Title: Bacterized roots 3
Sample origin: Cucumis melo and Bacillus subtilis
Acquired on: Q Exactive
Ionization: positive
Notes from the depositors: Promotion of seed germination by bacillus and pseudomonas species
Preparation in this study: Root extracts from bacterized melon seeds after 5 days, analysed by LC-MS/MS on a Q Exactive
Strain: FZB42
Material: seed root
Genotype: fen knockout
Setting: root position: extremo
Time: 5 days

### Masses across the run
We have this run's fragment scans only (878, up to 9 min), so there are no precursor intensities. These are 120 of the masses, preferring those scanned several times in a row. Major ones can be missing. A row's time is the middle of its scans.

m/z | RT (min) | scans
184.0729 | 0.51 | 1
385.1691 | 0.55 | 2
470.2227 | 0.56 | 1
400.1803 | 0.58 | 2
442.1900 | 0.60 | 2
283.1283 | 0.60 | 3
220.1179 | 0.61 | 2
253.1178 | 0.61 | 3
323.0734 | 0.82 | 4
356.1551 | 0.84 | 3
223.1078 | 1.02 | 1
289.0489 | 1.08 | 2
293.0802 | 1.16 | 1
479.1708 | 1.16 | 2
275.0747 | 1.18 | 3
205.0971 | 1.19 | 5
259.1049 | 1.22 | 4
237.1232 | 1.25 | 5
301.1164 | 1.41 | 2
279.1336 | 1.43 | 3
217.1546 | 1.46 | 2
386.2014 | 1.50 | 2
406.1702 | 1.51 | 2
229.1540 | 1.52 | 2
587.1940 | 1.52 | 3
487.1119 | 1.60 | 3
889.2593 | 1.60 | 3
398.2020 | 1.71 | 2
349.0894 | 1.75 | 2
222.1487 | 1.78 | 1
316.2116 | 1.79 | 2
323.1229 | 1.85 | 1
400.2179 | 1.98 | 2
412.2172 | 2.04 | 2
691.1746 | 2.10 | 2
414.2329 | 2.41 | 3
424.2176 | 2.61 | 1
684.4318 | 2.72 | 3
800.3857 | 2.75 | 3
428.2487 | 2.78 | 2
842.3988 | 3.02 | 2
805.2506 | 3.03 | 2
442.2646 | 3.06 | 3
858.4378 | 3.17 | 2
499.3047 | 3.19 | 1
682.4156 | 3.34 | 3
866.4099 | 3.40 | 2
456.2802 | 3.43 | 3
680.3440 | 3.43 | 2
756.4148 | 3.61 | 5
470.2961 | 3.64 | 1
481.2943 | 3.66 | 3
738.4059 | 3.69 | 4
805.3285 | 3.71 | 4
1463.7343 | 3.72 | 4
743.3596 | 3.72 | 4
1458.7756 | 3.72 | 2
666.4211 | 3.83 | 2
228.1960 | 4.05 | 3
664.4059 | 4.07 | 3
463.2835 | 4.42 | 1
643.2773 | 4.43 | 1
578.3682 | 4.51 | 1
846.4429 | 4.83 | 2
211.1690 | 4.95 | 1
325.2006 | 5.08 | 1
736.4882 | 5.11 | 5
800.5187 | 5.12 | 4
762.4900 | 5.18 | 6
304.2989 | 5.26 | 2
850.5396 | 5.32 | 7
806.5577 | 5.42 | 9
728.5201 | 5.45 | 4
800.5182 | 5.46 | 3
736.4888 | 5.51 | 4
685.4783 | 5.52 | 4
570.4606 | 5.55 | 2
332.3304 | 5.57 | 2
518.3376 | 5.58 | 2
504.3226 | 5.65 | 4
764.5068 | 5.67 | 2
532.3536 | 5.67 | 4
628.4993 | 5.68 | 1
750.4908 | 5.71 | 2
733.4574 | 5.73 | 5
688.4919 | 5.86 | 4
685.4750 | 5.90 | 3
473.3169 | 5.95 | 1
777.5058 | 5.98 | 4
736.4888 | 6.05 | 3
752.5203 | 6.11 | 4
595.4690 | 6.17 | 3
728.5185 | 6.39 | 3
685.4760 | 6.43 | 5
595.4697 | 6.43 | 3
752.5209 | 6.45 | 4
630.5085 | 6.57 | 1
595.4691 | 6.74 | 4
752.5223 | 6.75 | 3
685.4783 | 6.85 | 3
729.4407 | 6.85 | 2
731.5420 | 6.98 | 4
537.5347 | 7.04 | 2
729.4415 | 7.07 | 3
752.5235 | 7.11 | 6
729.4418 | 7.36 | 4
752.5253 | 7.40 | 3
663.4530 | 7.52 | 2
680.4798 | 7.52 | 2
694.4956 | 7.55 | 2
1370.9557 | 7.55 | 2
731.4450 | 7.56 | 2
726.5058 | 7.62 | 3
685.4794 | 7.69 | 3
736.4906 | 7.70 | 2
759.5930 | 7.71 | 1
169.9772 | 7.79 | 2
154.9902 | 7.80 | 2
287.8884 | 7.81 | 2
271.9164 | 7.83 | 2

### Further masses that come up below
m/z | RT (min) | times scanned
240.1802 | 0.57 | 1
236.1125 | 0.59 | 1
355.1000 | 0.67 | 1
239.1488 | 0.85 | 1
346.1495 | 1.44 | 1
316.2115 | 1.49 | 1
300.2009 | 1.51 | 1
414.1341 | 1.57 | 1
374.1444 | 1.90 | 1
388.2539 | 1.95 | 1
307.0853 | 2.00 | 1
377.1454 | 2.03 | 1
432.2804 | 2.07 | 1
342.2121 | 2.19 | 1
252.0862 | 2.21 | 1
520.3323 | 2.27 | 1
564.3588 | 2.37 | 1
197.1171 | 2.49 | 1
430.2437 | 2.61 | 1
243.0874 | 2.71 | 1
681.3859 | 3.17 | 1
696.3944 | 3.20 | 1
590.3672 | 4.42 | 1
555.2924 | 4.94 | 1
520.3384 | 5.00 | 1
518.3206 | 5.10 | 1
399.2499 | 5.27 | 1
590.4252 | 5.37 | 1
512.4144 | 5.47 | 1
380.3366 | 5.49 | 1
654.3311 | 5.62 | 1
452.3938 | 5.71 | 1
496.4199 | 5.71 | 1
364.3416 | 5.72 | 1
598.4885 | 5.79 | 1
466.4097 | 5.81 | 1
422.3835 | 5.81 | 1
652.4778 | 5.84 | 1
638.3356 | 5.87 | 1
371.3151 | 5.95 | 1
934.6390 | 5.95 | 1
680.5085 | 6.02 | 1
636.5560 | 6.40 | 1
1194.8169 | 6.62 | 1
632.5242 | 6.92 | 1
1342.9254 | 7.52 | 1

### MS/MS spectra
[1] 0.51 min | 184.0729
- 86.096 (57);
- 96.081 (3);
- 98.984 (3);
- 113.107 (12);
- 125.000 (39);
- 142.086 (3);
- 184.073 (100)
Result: Phosphocholine, C[N+](C)(C)CCOP(=O)([O-])O; C5H15NO4P, [M]+. No standard was run. Confidence 0.94.
Peak formulas, by exact mass:
- 86.096 C5H12N+ (loss of H3PO4)
- 98.984 H4O4P+ (loss of C5H11N)
- 125.000 C2H6O4P+ (loss of C3H9N)
- 184.073 C5H15NO4P+ precursor
Ranked candidates for C5H14NO4P [M]+:
- Phosphocholine, C[N+](C)(C)CCOP(=O)([O-])O: 0.94
- not listed: 0.06

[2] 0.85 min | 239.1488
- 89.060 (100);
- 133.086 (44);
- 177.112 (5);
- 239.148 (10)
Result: [M+H]+ of C10H22O6, probably pentaethylene glycol, OCCOCCOCCOCCOCCO. Confidence 0.90. Likely class: Organooxygen compounds.
Peak formulas, by exact mass:
- 89.060 C4H9O2+ (piece *CCOCCO)
- 133.086 C6H13O3+ (piece *CCOCCOCCO)
- 177.112 C8H17O4+ (piece *CCOCCOCCOCCO)
- 239.148 C10H23O6+ precursor
Ranked candidates for C10H22O6 [M+H]+:
- pentaethylene glycol, OCCOCCOCCOCCOCCO: 0.90
- not listed: 0.10

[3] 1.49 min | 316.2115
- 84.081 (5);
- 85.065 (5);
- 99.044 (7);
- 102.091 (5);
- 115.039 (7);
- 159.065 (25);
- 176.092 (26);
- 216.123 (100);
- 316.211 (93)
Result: [M+H]+ of C16H29NO5; best candidate, uncertain: COC(=O)CCC(=O)OCCN1C(C)(C)CC(O)CC1(C)C. Confidence 0.66.
Peak formulas, by exact mass:
- 84.081 C5H10N+
- 85.065 C5H9O+
- 99.044 C5H7O2+
- 102.091 C5H12NO+
- 115.039 C5H7O3+
- 159.065 C7H11O4+
- 176.092 C7H14NO4+
- 216.123 C10H18NO4+
- 316.211 C16H30NO5+ precursor
Ranked candidates for C16H29NO5 [M+H]+:
- COC(=O)CCC(=O)OCCN1C(C)(C)CC(O)CC1(C)C: 0.66
- C=C(CC(=O)OC)OOCCN1C(C)(C)CC(O)CC1(C)C: 0.06
- COC(=O)CCC(=O)OCCN1C(C)(C)CCC(O)C1(C)C: 0.03
- not listed: 0.25

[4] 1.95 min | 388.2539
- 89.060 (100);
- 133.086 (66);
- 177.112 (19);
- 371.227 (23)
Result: Octaethylene glycol, OCCOCCOCCOCCOCCOCCOCCOCCO; C16H34O9, [M+NH4]+. No standard was run. Confidence 0.91. Likely class: Organooxygen compounds.
Peak formulas, by exact mass:
- 89.060 C4H9O2+ (piece *CCOCCO)
- 133.086 C6H13O3+ (piece *CCOCCOCCO)
- 177.112 C8H17O4+ (piece *CCOCCOCCOCCO)
- 371.227 C16H35O9+ (loss of NH3)
Ranked candidates for C16H34O9 [M+NH4]+:
- Octaethylene glycol, OCCOCCOCCOCCOCCOCCOCCOCCO: 0.91
- not listed: 0.09

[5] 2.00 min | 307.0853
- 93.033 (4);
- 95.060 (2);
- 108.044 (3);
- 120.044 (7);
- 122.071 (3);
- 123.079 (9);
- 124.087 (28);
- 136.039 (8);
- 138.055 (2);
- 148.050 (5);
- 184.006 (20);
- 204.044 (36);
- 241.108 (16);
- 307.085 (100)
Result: [M+H]+ of C13H14N4O3S, probably Cc1cc(C)nc(NS(=O)(=O)c2ccc(NC=O)cc2)n1. Confidence 0.73. Likely class: Benzene and substituted derivatives.
Peak formulas, by exact mass:
- 93.033 C6H5O+
- 95.060 C5H7N2+
- 108.044 C6H6NO+
- 120.044 C7H6NO+ (piece *c1ccc(NC=O)cc1)
- 122.071 C6H8N3+ (piece *Nc1nc(C)cc(C)n1)
- 123.079 C6H9N3+•
- 124.087 C6H10N3+ (piece *Nc1nc(C)cc(C)n1)
- 136.039 C7H6NO2+
- 138.055 C7H8NO2+
- 148.050 C7H6N3O+
- 184.006 C7H6NO3S+ (piece *S(=O)(=O)c1ccc(NC=O)cc1)
- 204.044 C6H10N3O3S+
- 241.108 C13H13N4O+ (loss of H2O2S)
- 307.085 C13H15N4O3S+ precursor
Ranked candidates for C13H14N4O3S [M+H]+:
- Cc1cc(C)nc(NS(=O)(=O)c2ccc(NC=O)cc2)n1: 0.73
- not listed: 0.27

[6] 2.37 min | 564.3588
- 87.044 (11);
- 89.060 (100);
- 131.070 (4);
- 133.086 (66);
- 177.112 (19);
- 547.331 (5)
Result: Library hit: dodecaethylene glycol; C24H50O13; [M+NH4]+; OCCOCCOCCOCCOCCOCCOCCOCCOCCOCCOCCOCCO. No standard was run, so an isomer is possible.
Peak formulas, by exact mass:
- 87.044 C4H7O2+
- 89.060 C4H9O2+ (piece *CCOCCO)
- 131.070 C6H11O3+
- 133.086 C6H13O3+ (piece *CCOCCOCCO)
- 177.112 C8H17O4+ (piece *CCOCCOCCOCCO)
- 547.331 C24H51O13+ (loss of NH3)

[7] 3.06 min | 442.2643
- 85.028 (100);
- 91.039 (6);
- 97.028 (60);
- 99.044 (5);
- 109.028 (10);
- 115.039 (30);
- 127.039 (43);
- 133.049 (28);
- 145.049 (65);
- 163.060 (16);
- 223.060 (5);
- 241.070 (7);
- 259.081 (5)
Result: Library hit: 2-octoxy-6-[[(2S,3R,4S,5R)-3,4,5-trihydroxyoxan-2-yl]oxymethyl]oxane-3,4,5-triol; C19H36O10; [M+NH4]+; CCCCCCCCOC1OC(COC2OCC(O)C(O)C2O)C(O)C(O)C1O. Regioisomers cannot be ruled out by MS2. Compound class: Fatty Acyls.
Peak formulas, by exact mass:
- 85.028 C4H5O2+
- 91.039 C3H7O3+
- 97.028 C5H5O2+
- 99.044 C5H7O2+
- 109.028 C6H5O2+
- 115.039 C5H7O3+
- 127.039 C6H7O3+
- 133.049 C5H9O4+
- 145.049 C6H9O4+
- 163.060 C6H11O5+
- 223.060 C11H11O5+
- 241.070 C11H13O6+

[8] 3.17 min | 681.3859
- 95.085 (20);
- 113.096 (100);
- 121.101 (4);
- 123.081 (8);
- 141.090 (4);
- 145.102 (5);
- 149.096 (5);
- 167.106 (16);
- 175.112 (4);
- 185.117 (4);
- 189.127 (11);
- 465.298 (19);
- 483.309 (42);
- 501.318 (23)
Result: [M+H]+ of C36H56O12; a weak lead is CC(C)(O)CCC(=O)C(C)(O)C1C(O)CC2(C)C3CC=C4C(CC(OC5OC(CO)C(O)C(O)C5O)C(=O)C4(C)C)C3(C)C(=O)CC12C or something close to it. Confidence 0.51. Likely class: Steroids and steroid derivatives.
Peak formulas, by exact mass:
- 95.085 C7H11+
- 113.096 C7H13O+
- 121.101 C9H13+
- 123.081 C8H11O+
- 141.090 C8H13O2+
- 145.102 C11H13+
- 149.096 C10H13O+
- 167.106 C10H15O2+
- 175.112 C12H15O+
- 185.117 C10H17O3+
- 189.127 C13H17O+
- 483.309 C30H43O5+
- 501.318 C30H45O6+

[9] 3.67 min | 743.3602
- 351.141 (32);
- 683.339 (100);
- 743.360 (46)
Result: [M+Na]+ of C38H56O13; probably Cucurbitacin B 2-O-beta-D-glucoside, CC(=O)OC(C)(C)C=CC(=O)C(C)(O)C1C(O)CC2(C)C3CC=C4C(CC(OC5OC(CO)C(O)C(O)C5O)C(=O)C4(C)C)C3(C)C(=O)CC12C or a near isomer. Confidence 0.87. Likely class: Steroids and steroid derivatives.
Peak formulas, by exact mass:
- 351.141 C16H24NaO7+
- 683.339 C36H52NaO11+ (loss of C2H4O2)
- 743.360 C38H56NaO13+ precursor
Ranked candidates for C38H56O13 [M+Na]+:
- Cucurbitacin B 2-O-beta-D-glucoside, CC(=O)OC(C)(C)C=CC(=O)C(C)(O)C1C(O)CC2(C)C3CC=C4C(CC(OC5OC(CO)C(O)C(O)C5O)C(=O)C4(C)C)C3(C)C(=O)CC12C: 0.49
- CC(=O)OC(C)(C)C=CC(=O)C(C)(O)C1C(OC2OC(CO)C(O)C(O)C2O)CC2(C)C3CC=C4C(CC(O)C(=O)C4(C)C)C3(C)C(=O)CC12C: 0.05
- CC(=O)OC(C)(C)C=CC(=O)C(C)(O)C1C(O)CC2(C)C3CC=C4C(CC5OC6OC(CO)C(O)C(O)C6OC5(O)C4(C)C)C3(C)C(=O)CC12C: 0.05
- not listed: 0.41

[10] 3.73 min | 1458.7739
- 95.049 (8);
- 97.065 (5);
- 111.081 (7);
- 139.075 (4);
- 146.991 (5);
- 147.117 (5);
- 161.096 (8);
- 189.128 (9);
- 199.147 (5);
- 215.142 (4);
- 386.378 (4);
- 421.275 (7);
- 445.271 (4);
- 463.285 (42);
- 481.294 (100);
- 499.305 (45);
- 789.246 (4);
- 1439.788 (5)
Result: [2M+NH4]+ of C38H56O13; probably Cucurbitacin B 2-O-beta-D-glucoside, CC(=O)OC(C)(C)C=CC(=O)C(C)(O)C1C(O)CC2(C)C3CC=C4C(CC(OC5OC(CO)C(O)C(O)C5O)C(=O)C4(C)C)C3(C)C(=O)CC12C or a near isomer. Confidence 0.72. Likely class: Steroids and steroid derivatives. Another ion of the same compound would help confirm this.
Peak formulas, by exact mass:
- 95.049 C6H7O+
- 97.065 C6H9O+
- 111.081 C7H11O+
- 139.075 C8H11O2+
- 147.117 C11H15+
- 161.096 C11H13O+
- 189.128 C13H17O+
- 199.147 C15H19+
- 386.378 C27H48N+
- 421.275 C28H37O3+
- 463.285 C30H39O4+
- 481.294 C30H41O5+
- 499.305 C30H43O6+

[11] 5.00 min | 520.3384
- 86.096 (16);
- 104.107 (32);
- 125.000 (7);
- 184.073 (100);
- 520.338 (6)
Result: Fragments are those of a lysophosphatidylcholine. Mass fits LPC 18:2, C26H50NO7P, as [M+H]+. Double-bond position and branching are not determined.
Peak formulas, by exact mass:
- 86.096 C5H12N+
- 104.107 C5H14NO+
- 125.000 C2H6O4P+
- 184.073 C5H15NO4P+
- 520.338 C26H51NO7P+ precursor

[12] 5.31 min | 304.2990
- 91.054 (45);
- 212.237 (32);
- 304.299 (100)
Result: [M]+ of C21H38N: Benzododecinium, CCCCCCCCCCCC[N+](C)(C)Cc1ccccc1, or an isomer much like it. Confidence 0.97. Likely class: Benzene and substituted derivatives.
Peak formulas, by exact mass:
- 91.054 C7H7+
- 212.237 C14H30N+ (loss of C7H8)
- 304.299 C21H38N+ precursor

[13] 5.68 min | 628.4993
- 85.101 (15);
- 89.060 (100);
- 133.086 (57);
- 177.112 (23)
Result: [M+NH4]+ of C32H66O10; a weak lead is CCCCCCCCCCCCCCOCCOCCOCCOCCOCCOCCOCCOCCOCCO or something close to it. Confidence 0.69. Likely class: Organooxygen compounds.
Peak formulas, by exact mass:
- 85.101 C6H13+
- 89.060 C4H9O2+
- 133.086 C6H13O3+
- 177.112 C8H17O4+

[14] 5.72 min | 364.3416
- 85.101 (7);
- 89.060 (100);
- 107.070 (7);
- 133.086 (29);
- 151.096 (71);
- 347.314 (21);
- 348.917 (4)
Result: [M+NH4]+ of C20H42O4; a weak lead is 2-[2-(2-tetradecoxyethoxy)ethoxy]ethanol, CCCCCCCCCCCCCCOCCOCCOCCO or something close to it. Confidence 0.61. Likely class: Organooxygen compounds.
Peak formulas, by exact mass:
- 85.101 C6H13+
- 107.070 C4H11O3+
- 151.096 C6H15O4+
- 347.314 C20H43O4+ (loss of NH3)

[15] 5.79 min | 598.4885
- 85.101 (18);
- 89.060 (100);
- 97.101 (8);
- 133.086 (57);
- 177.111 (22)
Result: [M+NH4]+ of C31H64O9; a weak lead is CCCCCCCCCCCCCCCOCCOCCOCCOCCOCCOCCOCCOCCO or something close to it. Confidence 0.68.
Peak formulas, by exact mass:
- 85.101 C6H13+
- 97.101 C7H13+

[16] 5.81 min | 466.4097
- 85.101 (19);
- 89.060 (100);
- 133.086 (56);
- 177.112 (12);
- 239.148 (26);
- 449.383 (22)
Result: [M+NH4]+ of C25H52O6; a weak lead is CCCCCCCCCCCCCCCOCCOCCOCCOCCOCCO or something close to it. Confidence 0.53. Likely class: Organooxygen compounds.
Peak formulas, by exact mass:
- 85.101 C6H13+
- 239.148 C10H23O6+
- 449.383 C25H53O6+ (loss of NH3)

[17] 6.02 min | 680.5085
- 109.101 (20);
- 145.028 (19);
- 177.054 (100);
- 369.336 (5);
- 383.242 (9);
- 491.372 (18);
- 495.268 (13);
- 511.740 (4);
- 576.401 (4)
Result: [M+NH4]+ of C39H66O8; a weak lead is COc1cc(C=CC(=O)OCCCCCCCCCCCCCCCCCCCCCCCCCC(=O)OCC(O)CO)ccc1O or something close to it. Confidence 0.61.
Peak formulas, by exact mass:
- 109.101 C8H13+
- 145.028 C9H5O2+
- 177.054 C10H9O3+
- 369.336 C23H45O3+
- 383.242 C21H35O6+
- 491.372 C30H51O5+

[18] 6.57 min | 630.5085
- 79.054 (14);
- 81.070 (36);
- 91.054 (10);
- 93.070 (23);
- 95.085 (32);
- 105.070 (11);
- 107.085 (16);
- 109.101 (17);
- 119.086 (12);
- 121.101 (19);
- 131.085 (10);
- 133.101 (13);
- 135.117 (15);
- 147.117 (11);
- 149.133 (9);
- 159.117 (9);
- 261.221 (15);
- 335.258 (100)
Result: [M+NH4]+ of DG 18:3_18:3, C39H64O5 (rule-based lipid annotation). Chain lengths come from the fragments; sn-positions and double-bond positions are open.
Peak formulas, by exact mass:
- 79.054 C6H7+
- 81.070 C6H9+
- 91.054 C7H7+
- 93.070 C7H9+
- 95.085 C7H11+
- 105.070 C8H9+
- 107.085 C8H11+
- 109.101 C8H13+
- 119.086 C9H11+
- 121.101 C9H13+
- 131.085 C10H11+
- 133.101 C10H13+
- 135.117 C10H15+
- 147.117 C11H15+
- 149.133 C11H17+
- 159.117 C12H15+
- 261.221 C18H29O+
- 335.258 C21H35O3+

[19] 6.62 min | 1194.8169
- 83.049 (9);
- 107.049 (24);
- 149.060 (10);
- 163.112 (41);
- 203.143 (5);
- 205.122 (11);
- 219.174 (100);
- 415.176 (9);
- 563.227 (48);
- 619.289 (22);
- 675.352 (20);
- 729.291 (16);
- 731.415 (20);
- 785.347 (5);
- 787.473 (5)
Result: [M+NH4]+ of C73H108O12, probably Antioxidant 1010, CC(C)(C)c1cc(CCC(=O)OCC(COC(=O)CCc2cc(C(C)(C)C)c(O)c(C(C)(C)C)c2)(COC(=O)CCc2cc(C(C)(C)C)c(O)c(C(C)(C)C)c2)COC(=O)CCc2cc(C(C)(C)C)c(O)c(C(C)(C)C)c2)cc(C(C)(C)C)c1O. Confidence 0.85.
Peak formulas, by exact mass:
- 83.049 C5H7O+
- 107.049 C7H7O+ hydroxybenzyl
- 149.060 C9H9O2+
- 163.112 C11H15O+
- 203.143 C14H19O+
- 205.122 C13H17O2+
- 219.174 C15H23O+ (piece *Cc1cc(C(C)(C)C)c(O)c(C(C)(C)C)c1)
- 415.176 C23H27O7+
- 675.352 C40H51O9+
- 729.291 C41H45O12+
- 731.415 C44H59O9+
- 787.473 C48H67O9+
Ranked candidates for C73H108O12 [M+NH4]+:
- Antioxidant 1010, CC(C)(C)c1cc(CCC(=O)OCC(COC(=O)CCc2cc(C(C)(C)C)c(O)c(C(C)(C)C)c2)(COC(=O)CCc2cc(C(C)(C)C)c(O)c(C(C)(C)C)c2)COC(=O)CCc2cc(C(C)(C)C)c(O)c(C(C)(C)C)c2)cc(C(C)(C)C)c1O: 0.85
- not listed: 0.15

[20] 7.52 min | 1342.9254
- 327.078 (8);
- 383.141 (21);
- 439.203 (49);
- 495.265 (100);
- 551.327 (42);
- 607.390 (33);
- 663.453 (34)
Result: [2M+NH4]+ of C42H63O4P; best candidate, uncertain: Tris(2,4-di-tert-butylphenyl)phosphate, CC(C)(C)c1ccc(OP(=O)(Oc2ccc(C(C)(C)C)cc2C(C)(C)C)Oc2ccc(C(C)(C)C)cc2C(C)(C)C)c(C(C)(C)C)c1. Another ion of the same compound would help confirm this. Confidence 0.63.
Peak formulas, by exact mass:
- 327.078 C18H16O4P+
- 383.141 C22H24O4P+
- 439.203 C26H32O4P+
- 495.265 C30H40O4P+

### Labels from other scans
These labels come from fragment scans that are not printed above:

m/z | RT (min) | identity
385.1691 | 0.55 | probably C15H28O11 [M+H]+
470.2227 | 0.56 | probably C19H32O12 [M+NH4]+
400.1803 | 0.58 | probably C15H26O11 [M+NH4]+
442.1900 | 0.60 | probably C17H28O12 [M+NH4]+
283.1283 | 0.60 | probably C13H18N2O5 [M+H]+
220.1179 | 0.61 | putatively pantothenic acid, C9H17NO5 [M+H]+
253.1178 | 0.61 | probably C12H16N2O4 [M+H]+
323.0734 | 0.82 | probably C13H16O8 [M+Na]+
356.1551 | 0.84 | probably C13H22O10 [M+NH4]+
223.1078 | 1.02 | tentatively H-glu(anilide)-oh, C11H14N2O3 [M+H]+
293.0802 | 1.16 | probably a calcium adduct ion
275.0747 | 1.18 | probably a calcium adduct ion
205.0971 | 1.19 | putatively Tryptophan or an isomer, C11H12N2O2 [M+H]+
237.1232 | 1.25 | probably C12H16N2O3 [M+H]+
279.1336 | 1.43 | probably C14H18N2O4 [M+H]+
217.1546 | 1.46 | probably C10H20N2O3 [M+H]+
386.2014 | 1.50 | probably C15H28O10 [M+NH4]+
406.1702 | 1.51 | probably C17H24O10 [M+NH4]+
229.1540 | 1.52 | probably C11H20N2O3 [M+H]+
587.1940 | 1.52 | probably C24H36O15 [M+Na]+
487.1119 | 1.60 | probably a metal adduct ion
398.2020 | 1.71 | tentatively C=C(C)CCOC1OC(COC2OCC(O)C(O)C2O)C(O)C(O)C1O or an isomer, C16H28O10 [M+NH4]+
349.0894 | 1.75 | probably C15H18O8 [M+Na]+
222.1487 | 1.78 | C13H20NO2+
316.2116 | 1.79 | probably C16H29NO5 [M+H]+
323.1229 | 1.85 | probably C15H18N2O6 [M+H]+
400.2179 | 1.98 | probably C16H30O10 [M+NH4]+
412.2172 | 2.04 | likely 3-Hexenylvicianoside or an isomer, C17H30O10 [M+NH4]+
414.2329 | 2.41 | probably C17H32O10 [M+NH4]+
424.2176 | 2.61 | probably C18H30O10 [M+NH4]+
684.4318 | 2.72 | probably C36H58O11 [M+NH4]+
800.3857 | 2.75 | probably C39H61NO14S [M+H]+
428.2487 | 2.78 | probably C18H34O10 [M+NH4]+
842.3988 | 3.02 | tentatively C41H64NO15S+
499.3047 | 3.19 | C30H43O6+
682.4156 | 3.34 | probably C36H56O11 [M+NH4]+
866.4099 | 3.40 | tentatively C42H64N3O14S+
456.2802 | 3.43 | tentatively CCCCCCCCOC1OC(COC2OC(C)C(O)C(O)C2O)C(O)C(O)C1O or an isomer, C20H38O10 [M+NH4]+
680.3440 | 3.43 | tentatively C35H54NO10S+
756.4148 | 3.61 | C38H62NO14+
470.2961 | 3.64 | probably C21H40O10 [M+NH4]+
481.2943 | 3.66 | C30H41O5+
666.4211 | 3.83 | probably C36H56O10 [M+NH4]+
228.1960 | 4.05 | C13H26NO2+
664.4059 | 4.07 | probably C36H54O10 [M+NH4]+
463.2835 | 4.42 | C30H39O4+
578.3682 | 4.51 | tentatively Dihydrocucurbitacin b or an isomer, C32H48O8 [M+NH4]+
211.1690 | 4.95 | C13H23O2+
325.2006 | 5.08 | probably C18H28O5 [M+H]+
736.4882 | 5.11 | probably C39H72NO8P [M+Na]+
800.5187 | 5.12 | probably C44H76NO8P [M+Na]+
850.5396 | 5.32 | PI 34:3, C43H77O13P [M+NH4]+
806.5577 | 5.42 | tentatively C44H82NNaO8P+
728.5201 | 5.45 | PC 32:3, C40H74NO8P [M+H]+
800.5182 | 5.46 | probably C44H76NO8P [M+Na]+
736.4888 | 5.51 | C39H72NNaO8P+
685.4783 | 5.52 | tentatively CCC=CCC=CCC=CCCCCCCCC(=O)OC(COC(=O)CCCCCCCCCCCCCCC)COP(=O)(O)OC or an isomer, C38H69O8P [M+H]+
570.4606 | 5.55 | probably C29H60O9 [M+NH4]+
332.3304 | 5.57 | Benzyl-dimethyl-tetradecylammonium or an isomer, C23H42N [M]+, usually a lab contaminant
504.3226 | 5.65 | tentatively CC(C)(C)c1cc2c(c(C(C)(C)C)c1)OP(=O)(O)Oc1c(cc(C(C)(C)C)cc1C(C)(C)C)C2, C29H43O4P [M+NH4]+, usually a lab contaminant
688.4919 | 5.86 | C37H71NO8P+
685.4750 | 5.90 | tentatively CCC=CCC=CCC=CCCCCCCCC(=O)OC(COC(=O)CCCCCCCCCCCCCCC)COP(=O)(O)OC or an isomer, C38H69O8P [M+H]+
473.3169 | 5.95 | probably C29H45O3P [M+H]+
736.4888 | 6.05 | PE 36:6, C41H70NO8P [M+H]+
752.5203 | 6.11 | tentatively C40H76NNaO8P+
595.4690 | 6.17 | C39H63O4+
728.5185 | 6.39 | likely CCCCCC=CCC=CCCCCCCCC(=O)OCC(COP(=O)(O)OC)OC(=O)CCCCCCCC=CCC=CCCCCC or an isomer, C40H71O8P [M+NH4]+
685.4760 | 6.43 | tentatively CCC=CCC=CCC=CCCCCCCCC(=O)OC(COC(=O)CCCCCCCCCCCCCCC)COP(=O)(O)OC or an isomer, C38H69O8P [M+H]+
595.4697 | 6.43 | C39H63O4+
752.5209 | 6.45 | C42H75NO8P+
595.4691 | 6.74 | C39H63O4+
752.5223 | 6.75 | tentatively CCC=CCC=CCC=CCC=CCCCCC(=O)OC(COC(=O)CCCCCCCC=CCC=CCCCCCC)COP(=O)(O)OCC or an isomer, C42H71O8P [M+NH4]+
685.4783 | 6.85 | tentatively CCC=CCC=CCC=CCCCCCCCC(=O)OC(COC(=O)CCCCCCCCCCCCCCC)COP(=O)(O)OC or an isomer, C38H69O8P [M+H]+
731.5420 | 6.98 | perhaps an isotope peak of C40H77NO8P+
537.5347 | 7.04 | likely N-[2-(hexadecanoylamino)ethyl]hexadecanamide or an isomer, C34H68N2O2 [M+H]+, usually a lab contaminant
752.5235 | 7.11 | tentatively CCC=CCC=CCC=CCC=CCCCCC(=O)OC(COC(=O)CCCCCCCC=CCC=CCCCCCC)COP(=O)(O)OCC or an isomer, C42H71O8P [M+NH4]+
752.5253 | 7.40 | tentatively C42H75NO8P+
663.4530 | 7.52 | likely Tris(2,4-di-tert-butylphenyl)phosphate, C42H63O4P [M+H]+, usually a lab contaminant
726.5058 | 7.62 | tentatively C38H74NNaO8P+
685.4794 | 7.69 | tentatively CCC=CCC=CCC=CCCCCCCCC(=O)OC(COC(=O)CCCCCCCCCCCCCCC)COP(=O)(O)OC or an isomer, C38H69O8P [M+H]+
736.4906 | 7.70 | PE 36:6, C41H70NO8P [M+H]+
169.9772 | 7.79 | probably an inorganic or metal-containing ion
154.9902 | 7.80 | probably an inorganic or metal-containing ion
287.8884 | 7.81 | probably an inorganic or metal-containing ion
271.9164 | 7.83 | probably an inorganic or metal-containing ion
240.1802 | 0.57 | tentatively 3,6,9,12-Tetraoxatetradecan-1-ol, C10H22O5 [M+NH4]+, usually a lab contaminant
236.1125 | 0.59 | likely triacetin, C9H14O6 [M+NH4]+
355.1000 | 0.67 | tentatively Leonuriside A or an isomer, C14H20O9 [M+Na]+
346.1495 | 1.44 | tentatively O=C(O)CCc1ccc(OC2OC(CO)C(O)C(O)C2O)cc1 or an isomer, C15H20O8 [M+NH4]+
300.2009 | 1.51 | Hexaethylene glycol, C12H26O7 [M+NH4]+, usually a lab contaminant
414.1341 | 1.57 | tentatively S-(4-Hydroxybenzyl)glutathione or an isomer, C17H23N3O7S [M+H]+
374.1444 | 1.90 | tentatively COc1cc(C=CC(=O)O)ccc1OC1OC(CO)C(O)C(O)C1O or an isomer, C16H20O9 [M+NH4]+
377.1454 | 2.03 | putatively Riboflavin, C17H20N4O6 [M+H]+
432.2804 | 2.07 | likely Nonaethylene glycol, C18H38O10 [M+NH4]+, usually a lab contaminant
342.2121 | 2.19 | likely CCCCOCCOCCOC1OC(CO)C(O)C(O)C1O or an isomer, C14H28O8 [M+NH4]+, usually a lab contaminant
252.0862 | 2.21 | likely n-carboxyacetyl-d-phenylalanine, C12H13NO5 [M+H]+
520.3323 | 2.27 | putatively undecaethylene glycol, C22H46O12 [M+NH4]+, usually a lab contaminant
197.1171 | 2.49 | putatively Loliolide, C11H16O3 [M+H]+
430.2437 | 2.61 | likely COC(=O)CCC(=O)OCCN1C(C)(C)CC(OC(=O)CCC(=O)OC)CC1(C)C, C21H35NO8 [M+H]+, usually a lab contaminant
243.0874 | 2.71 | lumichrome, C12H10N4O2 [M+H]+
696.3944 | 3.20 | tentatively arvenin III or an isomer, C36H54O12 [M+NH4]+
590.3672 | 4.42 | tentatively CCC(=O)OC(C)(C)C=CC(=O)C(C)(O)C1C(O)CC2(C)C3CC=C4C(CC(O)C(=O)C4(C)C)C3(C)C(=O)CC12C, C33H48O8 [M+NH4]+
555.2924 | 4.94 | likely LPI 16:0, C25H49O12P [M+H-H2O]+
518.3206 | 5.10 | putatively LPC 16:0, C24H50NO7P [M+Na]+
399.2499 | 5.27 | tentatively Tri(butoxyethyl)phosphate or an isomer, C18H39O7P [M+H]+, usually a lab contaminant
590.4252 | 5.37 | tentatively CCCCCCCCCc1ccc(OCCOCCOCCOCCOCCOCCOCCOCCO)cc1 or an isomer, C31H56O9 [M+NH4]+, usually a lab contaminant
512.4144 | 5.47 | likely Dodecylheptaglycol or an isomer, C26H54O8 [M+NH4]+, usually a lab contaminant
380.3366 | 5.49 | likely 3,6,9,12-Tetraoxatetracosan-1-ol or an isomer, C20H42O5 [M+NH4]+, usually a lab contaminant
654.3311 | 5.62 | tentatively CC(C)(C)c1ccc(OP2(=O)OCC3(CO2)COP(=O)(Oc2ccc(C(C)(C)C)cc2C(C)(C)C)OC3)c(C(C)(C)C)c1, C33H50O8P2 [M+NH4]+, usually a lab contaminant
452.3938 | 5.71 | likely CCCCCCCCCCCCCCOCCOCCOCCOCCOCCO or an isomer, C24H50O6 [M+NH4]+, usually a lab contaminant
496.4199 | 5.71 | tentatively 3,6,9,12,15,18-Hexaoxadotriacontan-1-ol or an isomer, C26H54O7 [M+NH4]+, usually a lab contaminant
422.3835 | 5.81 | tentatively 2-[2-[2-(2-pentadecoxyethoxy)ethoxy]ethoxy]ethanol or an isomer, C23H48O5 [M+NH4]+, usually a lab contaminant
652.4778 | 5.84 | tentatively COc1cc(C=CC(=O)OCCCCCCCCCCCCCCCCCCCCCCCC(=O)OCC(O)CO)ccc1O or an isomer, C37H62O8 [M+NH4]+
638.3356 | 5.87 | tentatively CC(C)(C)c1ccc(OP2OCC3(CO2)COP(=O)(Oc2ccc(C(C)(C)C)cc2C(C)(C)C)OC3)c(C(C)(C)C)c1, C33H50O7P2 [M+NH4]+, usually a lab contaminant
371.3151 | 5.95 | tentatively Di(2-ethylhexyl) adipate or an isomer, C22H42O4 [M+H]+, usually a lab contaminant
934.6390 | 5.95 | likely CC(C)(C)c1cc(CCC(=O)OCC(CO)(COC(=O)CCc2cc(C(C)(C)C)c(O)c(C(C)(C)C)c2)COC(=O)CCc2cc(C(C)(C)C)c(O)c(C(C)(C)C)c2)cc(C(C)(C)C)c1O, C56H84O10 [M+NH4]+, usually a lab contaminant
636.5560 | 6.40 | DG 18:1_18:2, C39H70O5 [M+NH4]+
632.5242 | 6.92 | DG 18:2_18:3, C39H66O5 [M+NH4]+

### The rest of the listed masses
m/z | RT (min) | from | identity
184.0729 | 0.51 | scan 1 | Phosphocholine, C5H15NO4P [M]+
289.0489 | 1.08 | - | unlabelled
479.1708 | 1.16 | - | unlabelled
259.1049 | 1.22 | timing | probably [M+Na]+ of the molecule that gives 237.1232 (C12H16N2O3)
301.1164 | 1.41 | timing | probably [M+Na]+ of the molecule that gives 279.1336 (C14H18N2O4)
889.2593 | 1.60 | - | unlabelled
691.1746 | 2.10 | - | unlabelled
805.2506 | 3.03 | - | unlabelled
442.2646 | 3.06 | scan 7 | putatively 2-octoxy-6-[[(2S,3R,4S,5R)-3,4,5-trihydroxyoxan-2-yl]oxymethyl]oxane-3,4,5-triol or an isomer, C19H36O10 [M+NH4]+
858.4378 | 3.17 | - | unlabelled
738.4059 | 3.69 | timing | probably [M+NH4]+ of the molecule that gives 743.3596 (likely Cucurbitacin B 2-O-beta-D-glucoside or an isomer)
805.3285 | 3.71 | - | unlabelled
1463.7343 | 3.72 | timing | probably [2M+Na]+ of the molecule that gives 743.3596 (likely Cucurbitacin B 2-O-beta-D-glucoside or an isomer)
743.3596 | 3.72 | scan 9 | likely Cucurbitacin B 2-O-beta-D-glucoside or an isomer, C38H56O13 [M+Na]+
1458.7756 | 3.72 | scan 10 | likely Cucurbitacin B 2-O-beta-D-glucoside or an isomer, C38H56O13 [2M+NH4]+
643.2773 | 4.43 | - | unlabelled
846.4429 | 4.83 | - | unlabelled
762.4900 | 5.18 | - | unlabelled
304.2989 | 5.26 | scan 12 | Benzododecinium or an isomer, C21H38N [M]+, usually a lab contaminant
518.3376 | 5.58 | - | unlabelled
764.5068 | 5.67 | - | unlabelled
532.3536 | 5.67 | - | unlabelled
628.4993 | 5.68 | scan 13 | tentatively CCCCCCCCCCCCCCOCCOCCOCCOCCOCCOCCOCCOCCOCCO or an isomer, C32H66O10 [M+NH4]+, usually a lab contaminant
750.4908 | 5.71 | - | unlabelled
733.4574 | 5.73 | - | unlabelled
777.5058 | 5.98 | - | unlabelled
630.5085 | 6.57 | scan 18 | DG 18:3_18:3, C39H64O5 [M+NH4]+
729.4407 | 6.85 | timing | probably [M+2Na-H]+ of the molecule that gives 685.4783 (C38H69O8P)
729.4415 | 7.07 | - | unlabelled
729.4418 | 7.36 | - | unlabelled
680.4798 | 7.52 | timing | probably [M+NH4]+ of the molecule that gives 663.4530 (likely Tris(2,4-di-tert-butylphenyl)phosphate), usually a lab contaminant
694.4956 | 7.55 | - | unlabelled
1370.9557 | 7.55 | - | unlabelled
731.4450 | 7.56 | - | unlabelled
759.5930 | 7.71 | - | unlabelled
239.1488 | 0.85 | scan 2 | likely pentaethylene glycol, C10H22O6 [M+H]+, usually a lab contaminant
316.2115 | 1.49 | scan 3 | tentatively COC(=O)CCC(=O)OCCN1C(C)(C)CC(O)CC1(C)C, C16H29NO5 [M+H]+, usually a lab contaminant
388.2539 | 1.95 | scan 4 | Octaethylene glycol, C16H34O9 [M+NH4]+, usually a lab contaminant
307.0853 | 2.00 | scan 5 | likely Cc1cc(C)nc(NS(=O)(=O)c2ccc(NC=O)cc2)n1, C13H14N4O3S [M+H]+
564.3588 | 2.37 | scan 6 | putatively dodecaethylene glycol, C24H50O13 [M+NH4]+, usually a lab contaminant
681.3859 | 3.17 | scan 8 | tentatively CC(C)(O)CCC(=O)C(C)(O)C1C(O)CC2(C)C3CC=C4C(CC(OC5OC(CO)C(O)C(O)C5O)C(=O)C4(C)C)C3(C)C(=O)CC12C or an isomer, C36H56O12 [M+H]+
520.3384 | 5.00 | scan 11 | LPC 18:2, C26H50NO7P [M+H]+
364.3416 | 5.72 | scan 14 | tentatively 2-[2-(2-tetradecoxyethoxy)ethoxy]ethanol or an isomer, C20H42O4 [M+NH4]+, usually a lab contaminant
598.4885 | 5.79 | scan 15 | tentatively CCCCCCCCCCCCCCCOCCOCCOCCOCCOCCOCCOCCOCCO or an isomer, C31H64O9 [M+NH4]+, usually a lab contaminant
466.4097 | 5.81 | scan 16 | tentatively CCCCCCCCCCCCCCCOCCOCCOCCOCCOCCO or an isomer, C25H52O6 [M+NH4]+, usually a lab contaminant
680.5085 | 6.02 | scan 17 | tentatively COc1cc(C=CC(=O)OCCCCCCCCCCCCCCCCCCCCCCCCCC(=O)OCC(O)CO)ccc1O or an isomer, C39H66O8 [M+NH4]+
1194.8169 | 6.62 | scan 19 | likely Antioxidant 1010, C73H108O12 [M+NH4]+, usually a lab contaminant
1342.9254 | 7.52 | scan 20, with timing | probably [2M+NH4]+ of the molecule that gives 663.4530 (likely Tris(2,4-di-tert-butylphenyl)phosphate), usually a lab contaminant

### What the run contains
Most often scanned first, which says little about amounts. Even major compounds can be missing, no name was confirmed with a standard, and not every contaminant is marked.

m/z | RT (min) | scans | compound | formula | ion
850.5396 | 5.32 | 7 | PI 34:3 | C43H77O13P | [M+NH4]+
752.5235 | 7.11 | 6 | tentatively CCC=CCC=CCC=CCC=CCCCCC(=O)OC(COC(=O)CCCCCCCC=CCC=CCCCCCC)COP(=O)(O)OCC or an isomer | C42H71O8P | [M+NH4]+
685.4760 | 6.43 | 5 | tentatively CCC=CCC=CCC=CCCCCCCCC(=O)OC(COC(=O)CCCCCCCCCCCCCCC)COP(=O)(O)OC or an isomer | C38H69O8P | [M+H]+
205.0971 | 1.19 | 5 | putatively Tryptophan or an isomer | C11H12N2O2 | [M+H]+
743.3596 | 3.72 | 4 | likely Cucurbitacin B 2-O-beta-D-glucoside or an isomer | C38H56O13 | [M+Na]+
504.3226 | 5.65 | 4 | tentatively CC(C)(C)c1cc2c(c(C(C)(C)C)c1)OP(=O)(O)Oc1c(cc(C(C)(C)C)cc1C(C)(C)C)C2, usually a lab contaminant | C29H43O4P | [M+NH4]+
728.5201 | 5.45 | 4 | PC 32:3 | C40H74NO8P | [M+H]+
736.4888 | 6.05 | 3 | PE 36:6 | C41H70NO8P | [M+H]+
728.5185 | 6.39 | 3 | likely CCCCCC=CCC=CCCCCCCCC(=O)OCC(COP(=O)(O)OC)OC(=O)CCCCCCCC=CCC=CCCCCC or an isomer | C40H71O8P | [M+NH4]+
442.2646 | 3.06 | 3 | putatively 2-octoxy-6-[[(2S,3R,4S,5R)-3,4,5-trihydroxyoxan-2-yl]oxymethyl]oxane-3,4,5-triol or an isomer | C19H36O10 | [M+NH4]+
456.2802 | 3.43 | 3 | tentatively CCCCCCCCOC1OC(COC2OC(C)C(O)C(O)C2O)C(O)C(O)C1O or an isomer | C20H38O10 | [M+NH4]+
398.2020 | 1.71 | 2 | tentatively C=C(C)CCOC1OC(COC2OCC(O)C(O)C2O)C(O)C(O)C1O or an isomer | C16H28O10 | [M+NH4]+
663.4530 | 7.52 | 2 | likely Tris(2,4-di-tert-butylphenyl)phosphate, usually a lab contaminant | C42H63O4P | [M+H]+
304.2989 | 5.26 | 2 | Benzododecinium or an isomer, usually a lab contaminant | C21H38N | [M]+
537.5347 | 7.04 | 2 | likely N-[2-(hexadecanoylamino)ethyl]hexadecanamide or an isomer, usually a lab contaminant | C34H68N2O2 | [M+H]+
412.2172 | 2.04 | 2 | likely 3-Hexenylvicianoside or an isomer | C17H30O10 | [M+NH4]+
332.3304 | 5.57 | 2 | Benzyl-dimethyl-tetradecylammonium or an isomer, usually a lab contaminant | C23H42N | [M]+
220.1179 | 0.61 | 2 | putatively pantothenic acid | C9H17NO5 | [M+H]+
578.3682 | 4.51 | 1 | tentatively Dihydrocucurbitacin b or an isomer | C32H48O8 | [M+NH4]+
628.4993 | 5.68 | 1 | tentatively CCCCCCCCCCCCCCOCCOCCOCCOCCOCCOCCOCCOCCOCCO or an isomer, usually a lab contaminant | C32H66O10 | [M+NH4]+
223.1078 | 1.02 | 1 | tentatively H-glu(anilide)-oh | C11H14N2O3 | [M+H]+
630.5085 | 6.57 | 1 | DG 18:3_18:3 | C39H64O5 | [M+NH4]+
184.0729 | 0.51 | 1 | Phosphocholine | C5H15NO4P | [M]+
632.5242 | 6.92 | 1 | DG 18:2_18:3 | C39H66O5 | [M+NH4]+
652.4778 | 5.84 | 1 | tentatively COc1cc(C=CC(=O)OCCCCCCCCCCCCCCCCCCCCCCCC(=O)OCC(O)CO)ccc1O or an isomer | C37H62O8 | [M+NH4]+
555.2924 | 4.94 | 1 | likely LPI 16:0 | C25H49O12P | [M+H-H2O]+
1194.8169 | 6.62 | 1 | likely Antioxidant 1010, usually a lab contaminant | C73H108O12 | [M+NH4]+
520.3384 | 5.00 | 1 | LPC 18:2 | C26H50NO7P | [M+H]+
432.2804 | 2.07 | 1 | likely Nonaethylene glycol, usually a lab contaminant | C18H38O10 | [M+NH4]+
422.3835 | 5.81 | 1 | tentatively 2-[2-[2-(2-pentadecoxyethoxy)ethoxy]ethoxy]ethanol or an isomer, usually a lab contaminant | C23H48O5 | [M+NH4]+
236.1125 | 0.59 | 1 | likely triacetin | C9H14O6 | [M+NH4]+
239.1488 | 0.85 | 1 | likely pentaethylene glycol, usually a lab contaminant | C10H22O6 | [M+H]+
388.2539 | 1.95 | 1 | Octaethylene glycol, usually a lab contaminant | C16H34O9 | [M+NH4]+
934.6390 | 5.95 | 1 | likely CC(C)(C)c1cc(CCC(=O)OCC(CO)(COC(=O)CCc2cc(C(C)(C)C)c(O)c(C(C)(C)C)c2)COC(=O)CCc2cc(C(C)(C)C)c(O)c(C(C)(C)C)c2)cc(C(C)(C)C)c1O, usually a lab contaminant | C56H84O10 | [M+NH4]+
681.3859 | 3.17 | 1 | tentatively CC(C)(O)CCC(=O)C(C)(O)C1C(O)CC2(C)C3CC=C4C(CC(OC5OC(CO)C(O)C(O)C5O)C(=O)C4(C)C)C3(C)C(=O)CC12C or an isomer | C36H56O12 | [M+H]+
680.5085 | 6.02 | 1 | tentatively COc1cc(C=CC(=O)OCCCCCCCCCCCCCCCCCCCCCCCCCC(=O)OCC(O)CO)ccc1O or an isomer | C39H66O8 | [M+NH4]+
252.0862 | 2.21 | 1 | likely n-carboxyacetyl-d-phenylalanine | C12H13NO5 | [M+H]+
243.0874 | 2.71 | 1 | lumichrome | C12H10N4O2 | [M+H]+
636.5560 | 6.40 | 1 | DG 18:1_18:2 | C39H70O5 | [M+NH4]+
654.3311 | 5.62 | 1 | tentatively CC(C)(C)c1ccc(OP2(=O)OCC3(CO2)COP(=O)(Oc2ccc(C(C)(C)C)cc2C(C)(C)C)OC3)c(C(C)(C)C)c1, usually a lab contaminant | C33H50O8P2 | [M+NH4]+
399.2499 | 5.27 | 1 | tentatively Tri(butoxyethyl)phosphate or an isomer, usually a lab contaminant | C18H39O7P | [M+H]+
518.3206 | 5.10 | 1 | putatively LPC 16:0 | C24H50NO7P | [M+Na]+
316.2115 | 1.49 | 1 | tentatively COC(=O)CCC(=O)OCCN1C(C)(C)CC(O)CC1(C)C, usually a lab contaminant | C16H29NO5 | [M+H]+
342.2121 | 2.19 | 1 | likely CCCCOCCOCCOC1OC(CO)C(O)C(O)C1O or an isomer, usually a lab contaminant | C14H28O8 | [M+NH4]+
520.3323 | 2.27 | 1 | putatively undecaethylene glycol, usually a lab contaminant | C22H46O12 | [M+NH4]+
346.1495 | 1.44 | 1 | tentatively O=C(O)CCc1ccc(OC2OC(CO)C(O)C(O)C2O)cc1 or an isomer | C15H20O8 | [M+NH4]+
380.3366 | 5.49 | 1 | likely 3,6,9,12-Tetraoxatetracosan-1-ol or an isomer, usually a lab contaminant | C20H42O5 | [M+NH4]+
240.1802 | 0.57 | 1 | tentatively 3,6,9,12-Tetraoxatetradecan-1-ol, usually a lab contaminant | C10H22O5 | [M+NH4]+
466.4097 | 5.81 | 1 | tentatively CCCCCCCCCCCCCCCOCCOCCOCCOCCOCCO or an isomer, usually a lab contaminant | C25H52O6 | [M+NH4]+
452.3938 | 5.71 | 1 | likely CCCCCCCCCCCCCCOCCOCCOCCOCCOCCO or an isomer, usually a lab contaminant | C24H50O6 | [M+NH4]+
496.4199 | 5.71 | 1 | tentatively 3,6,9,12,15,18-Hexaoxadotriacontan-1-ol or an isomer, usually a lab contaminant | C26H54O7 | [M+NH4]+
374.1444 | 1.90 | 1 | tentatively COc1cc(C=CC(=O)O)ccc1OC1OC(CO)C(O)C(O)C1O or an isomer | C16H20O9 | [M+NH4]+
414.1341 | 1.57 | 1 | tentatively S-(4-Hydroxybenzyl)glutathione or an isomer | C17H23N3O7S | [M+H]+
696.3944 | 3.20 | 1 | tentatively arvenin III or an isomer | C36H54O12 | [M+NH4]+
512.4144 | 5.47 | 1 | likely Dodecylheptaglycol or an isomer, usually a lab contaminant | C26H54O8 | [M+NH4]+
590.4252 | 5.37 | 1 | tentatively CCCCCCCCCc1ccc(OCCOCCOCCOCCOCCOCCOCCOCCO)cc1 or an isomer, usually a lab contaminant | C31H56O9 | [M+NH4]+
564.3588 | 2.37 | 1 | putatively dodecaethylene glycol, usually a lab contaminant | C24H50O13 | [M+NH4]+
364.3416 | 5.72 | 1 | tentatively 2-[2-(2-tetradecoxyethoxy)ethoxy]ethanol or an isomer, usually a lab contaminant | C20H42O4 | [M+NH4]+
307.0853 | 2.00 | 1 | likely Cc1cc(C)nc(NS(=O)(=O)c2ccc(NC=O)cc2)n1 | C13H14N4O3S | [M+H]+
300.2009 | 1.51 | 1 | Hexaethylene glycol, usually a lab contaminant | C12H26O7 | [M+NH4]+
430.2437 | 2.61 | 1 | likely COC(=O)CCC(=O)OCCN1C(C)(C)CC(OC(=O)CCC(=O)OC)CC1(C)C, usually a lab contaminant | C21H35NO8 | [M+H]+
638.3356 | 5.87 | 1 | tentatively CC(C)(C)c1ccc(OP2OCC3(CO2)COP(=O)(Oc2ccc(C(C)(C)C)cc2C(C)(C)C)OC3)c(C(C)(C)C)c1, usually a lab contaminant | C33H50O7P2 | [M+NH4]+
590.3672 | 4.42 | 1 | tentatively CCC(=O)OC(C)(C)C=CC(=O)C(C)(O)C1C(O)CC2(C)C3CC=C4C(CC(O)C(=O)C4(C)C)C3(C)C(=O)CC12C | C33H48O8 | [M+NH4]+
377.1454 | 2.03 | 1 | putatively Riboflavin | C17H20N4O6 | [M+H]+
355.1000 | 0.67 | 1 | tentatively Leonuriside A or an isomer | C14H20O9 | [M+Na]+
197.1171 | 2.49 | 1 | putatively Loliolide | C11H16O3 | [M+H]+
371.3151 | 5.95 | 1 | tentatively Di(2-ethylhexyl) adipate or an isomer, usually a lab contaminant | C22H42O4 | [M+H]+
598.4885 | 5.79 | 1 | tentatively CCCCCCCCCCCCCCCOCCOCCOCCOCCOCCOCCOCCOCCO or an isomer, usually a lab contaminant | C31H64O9 | [M+NH4]+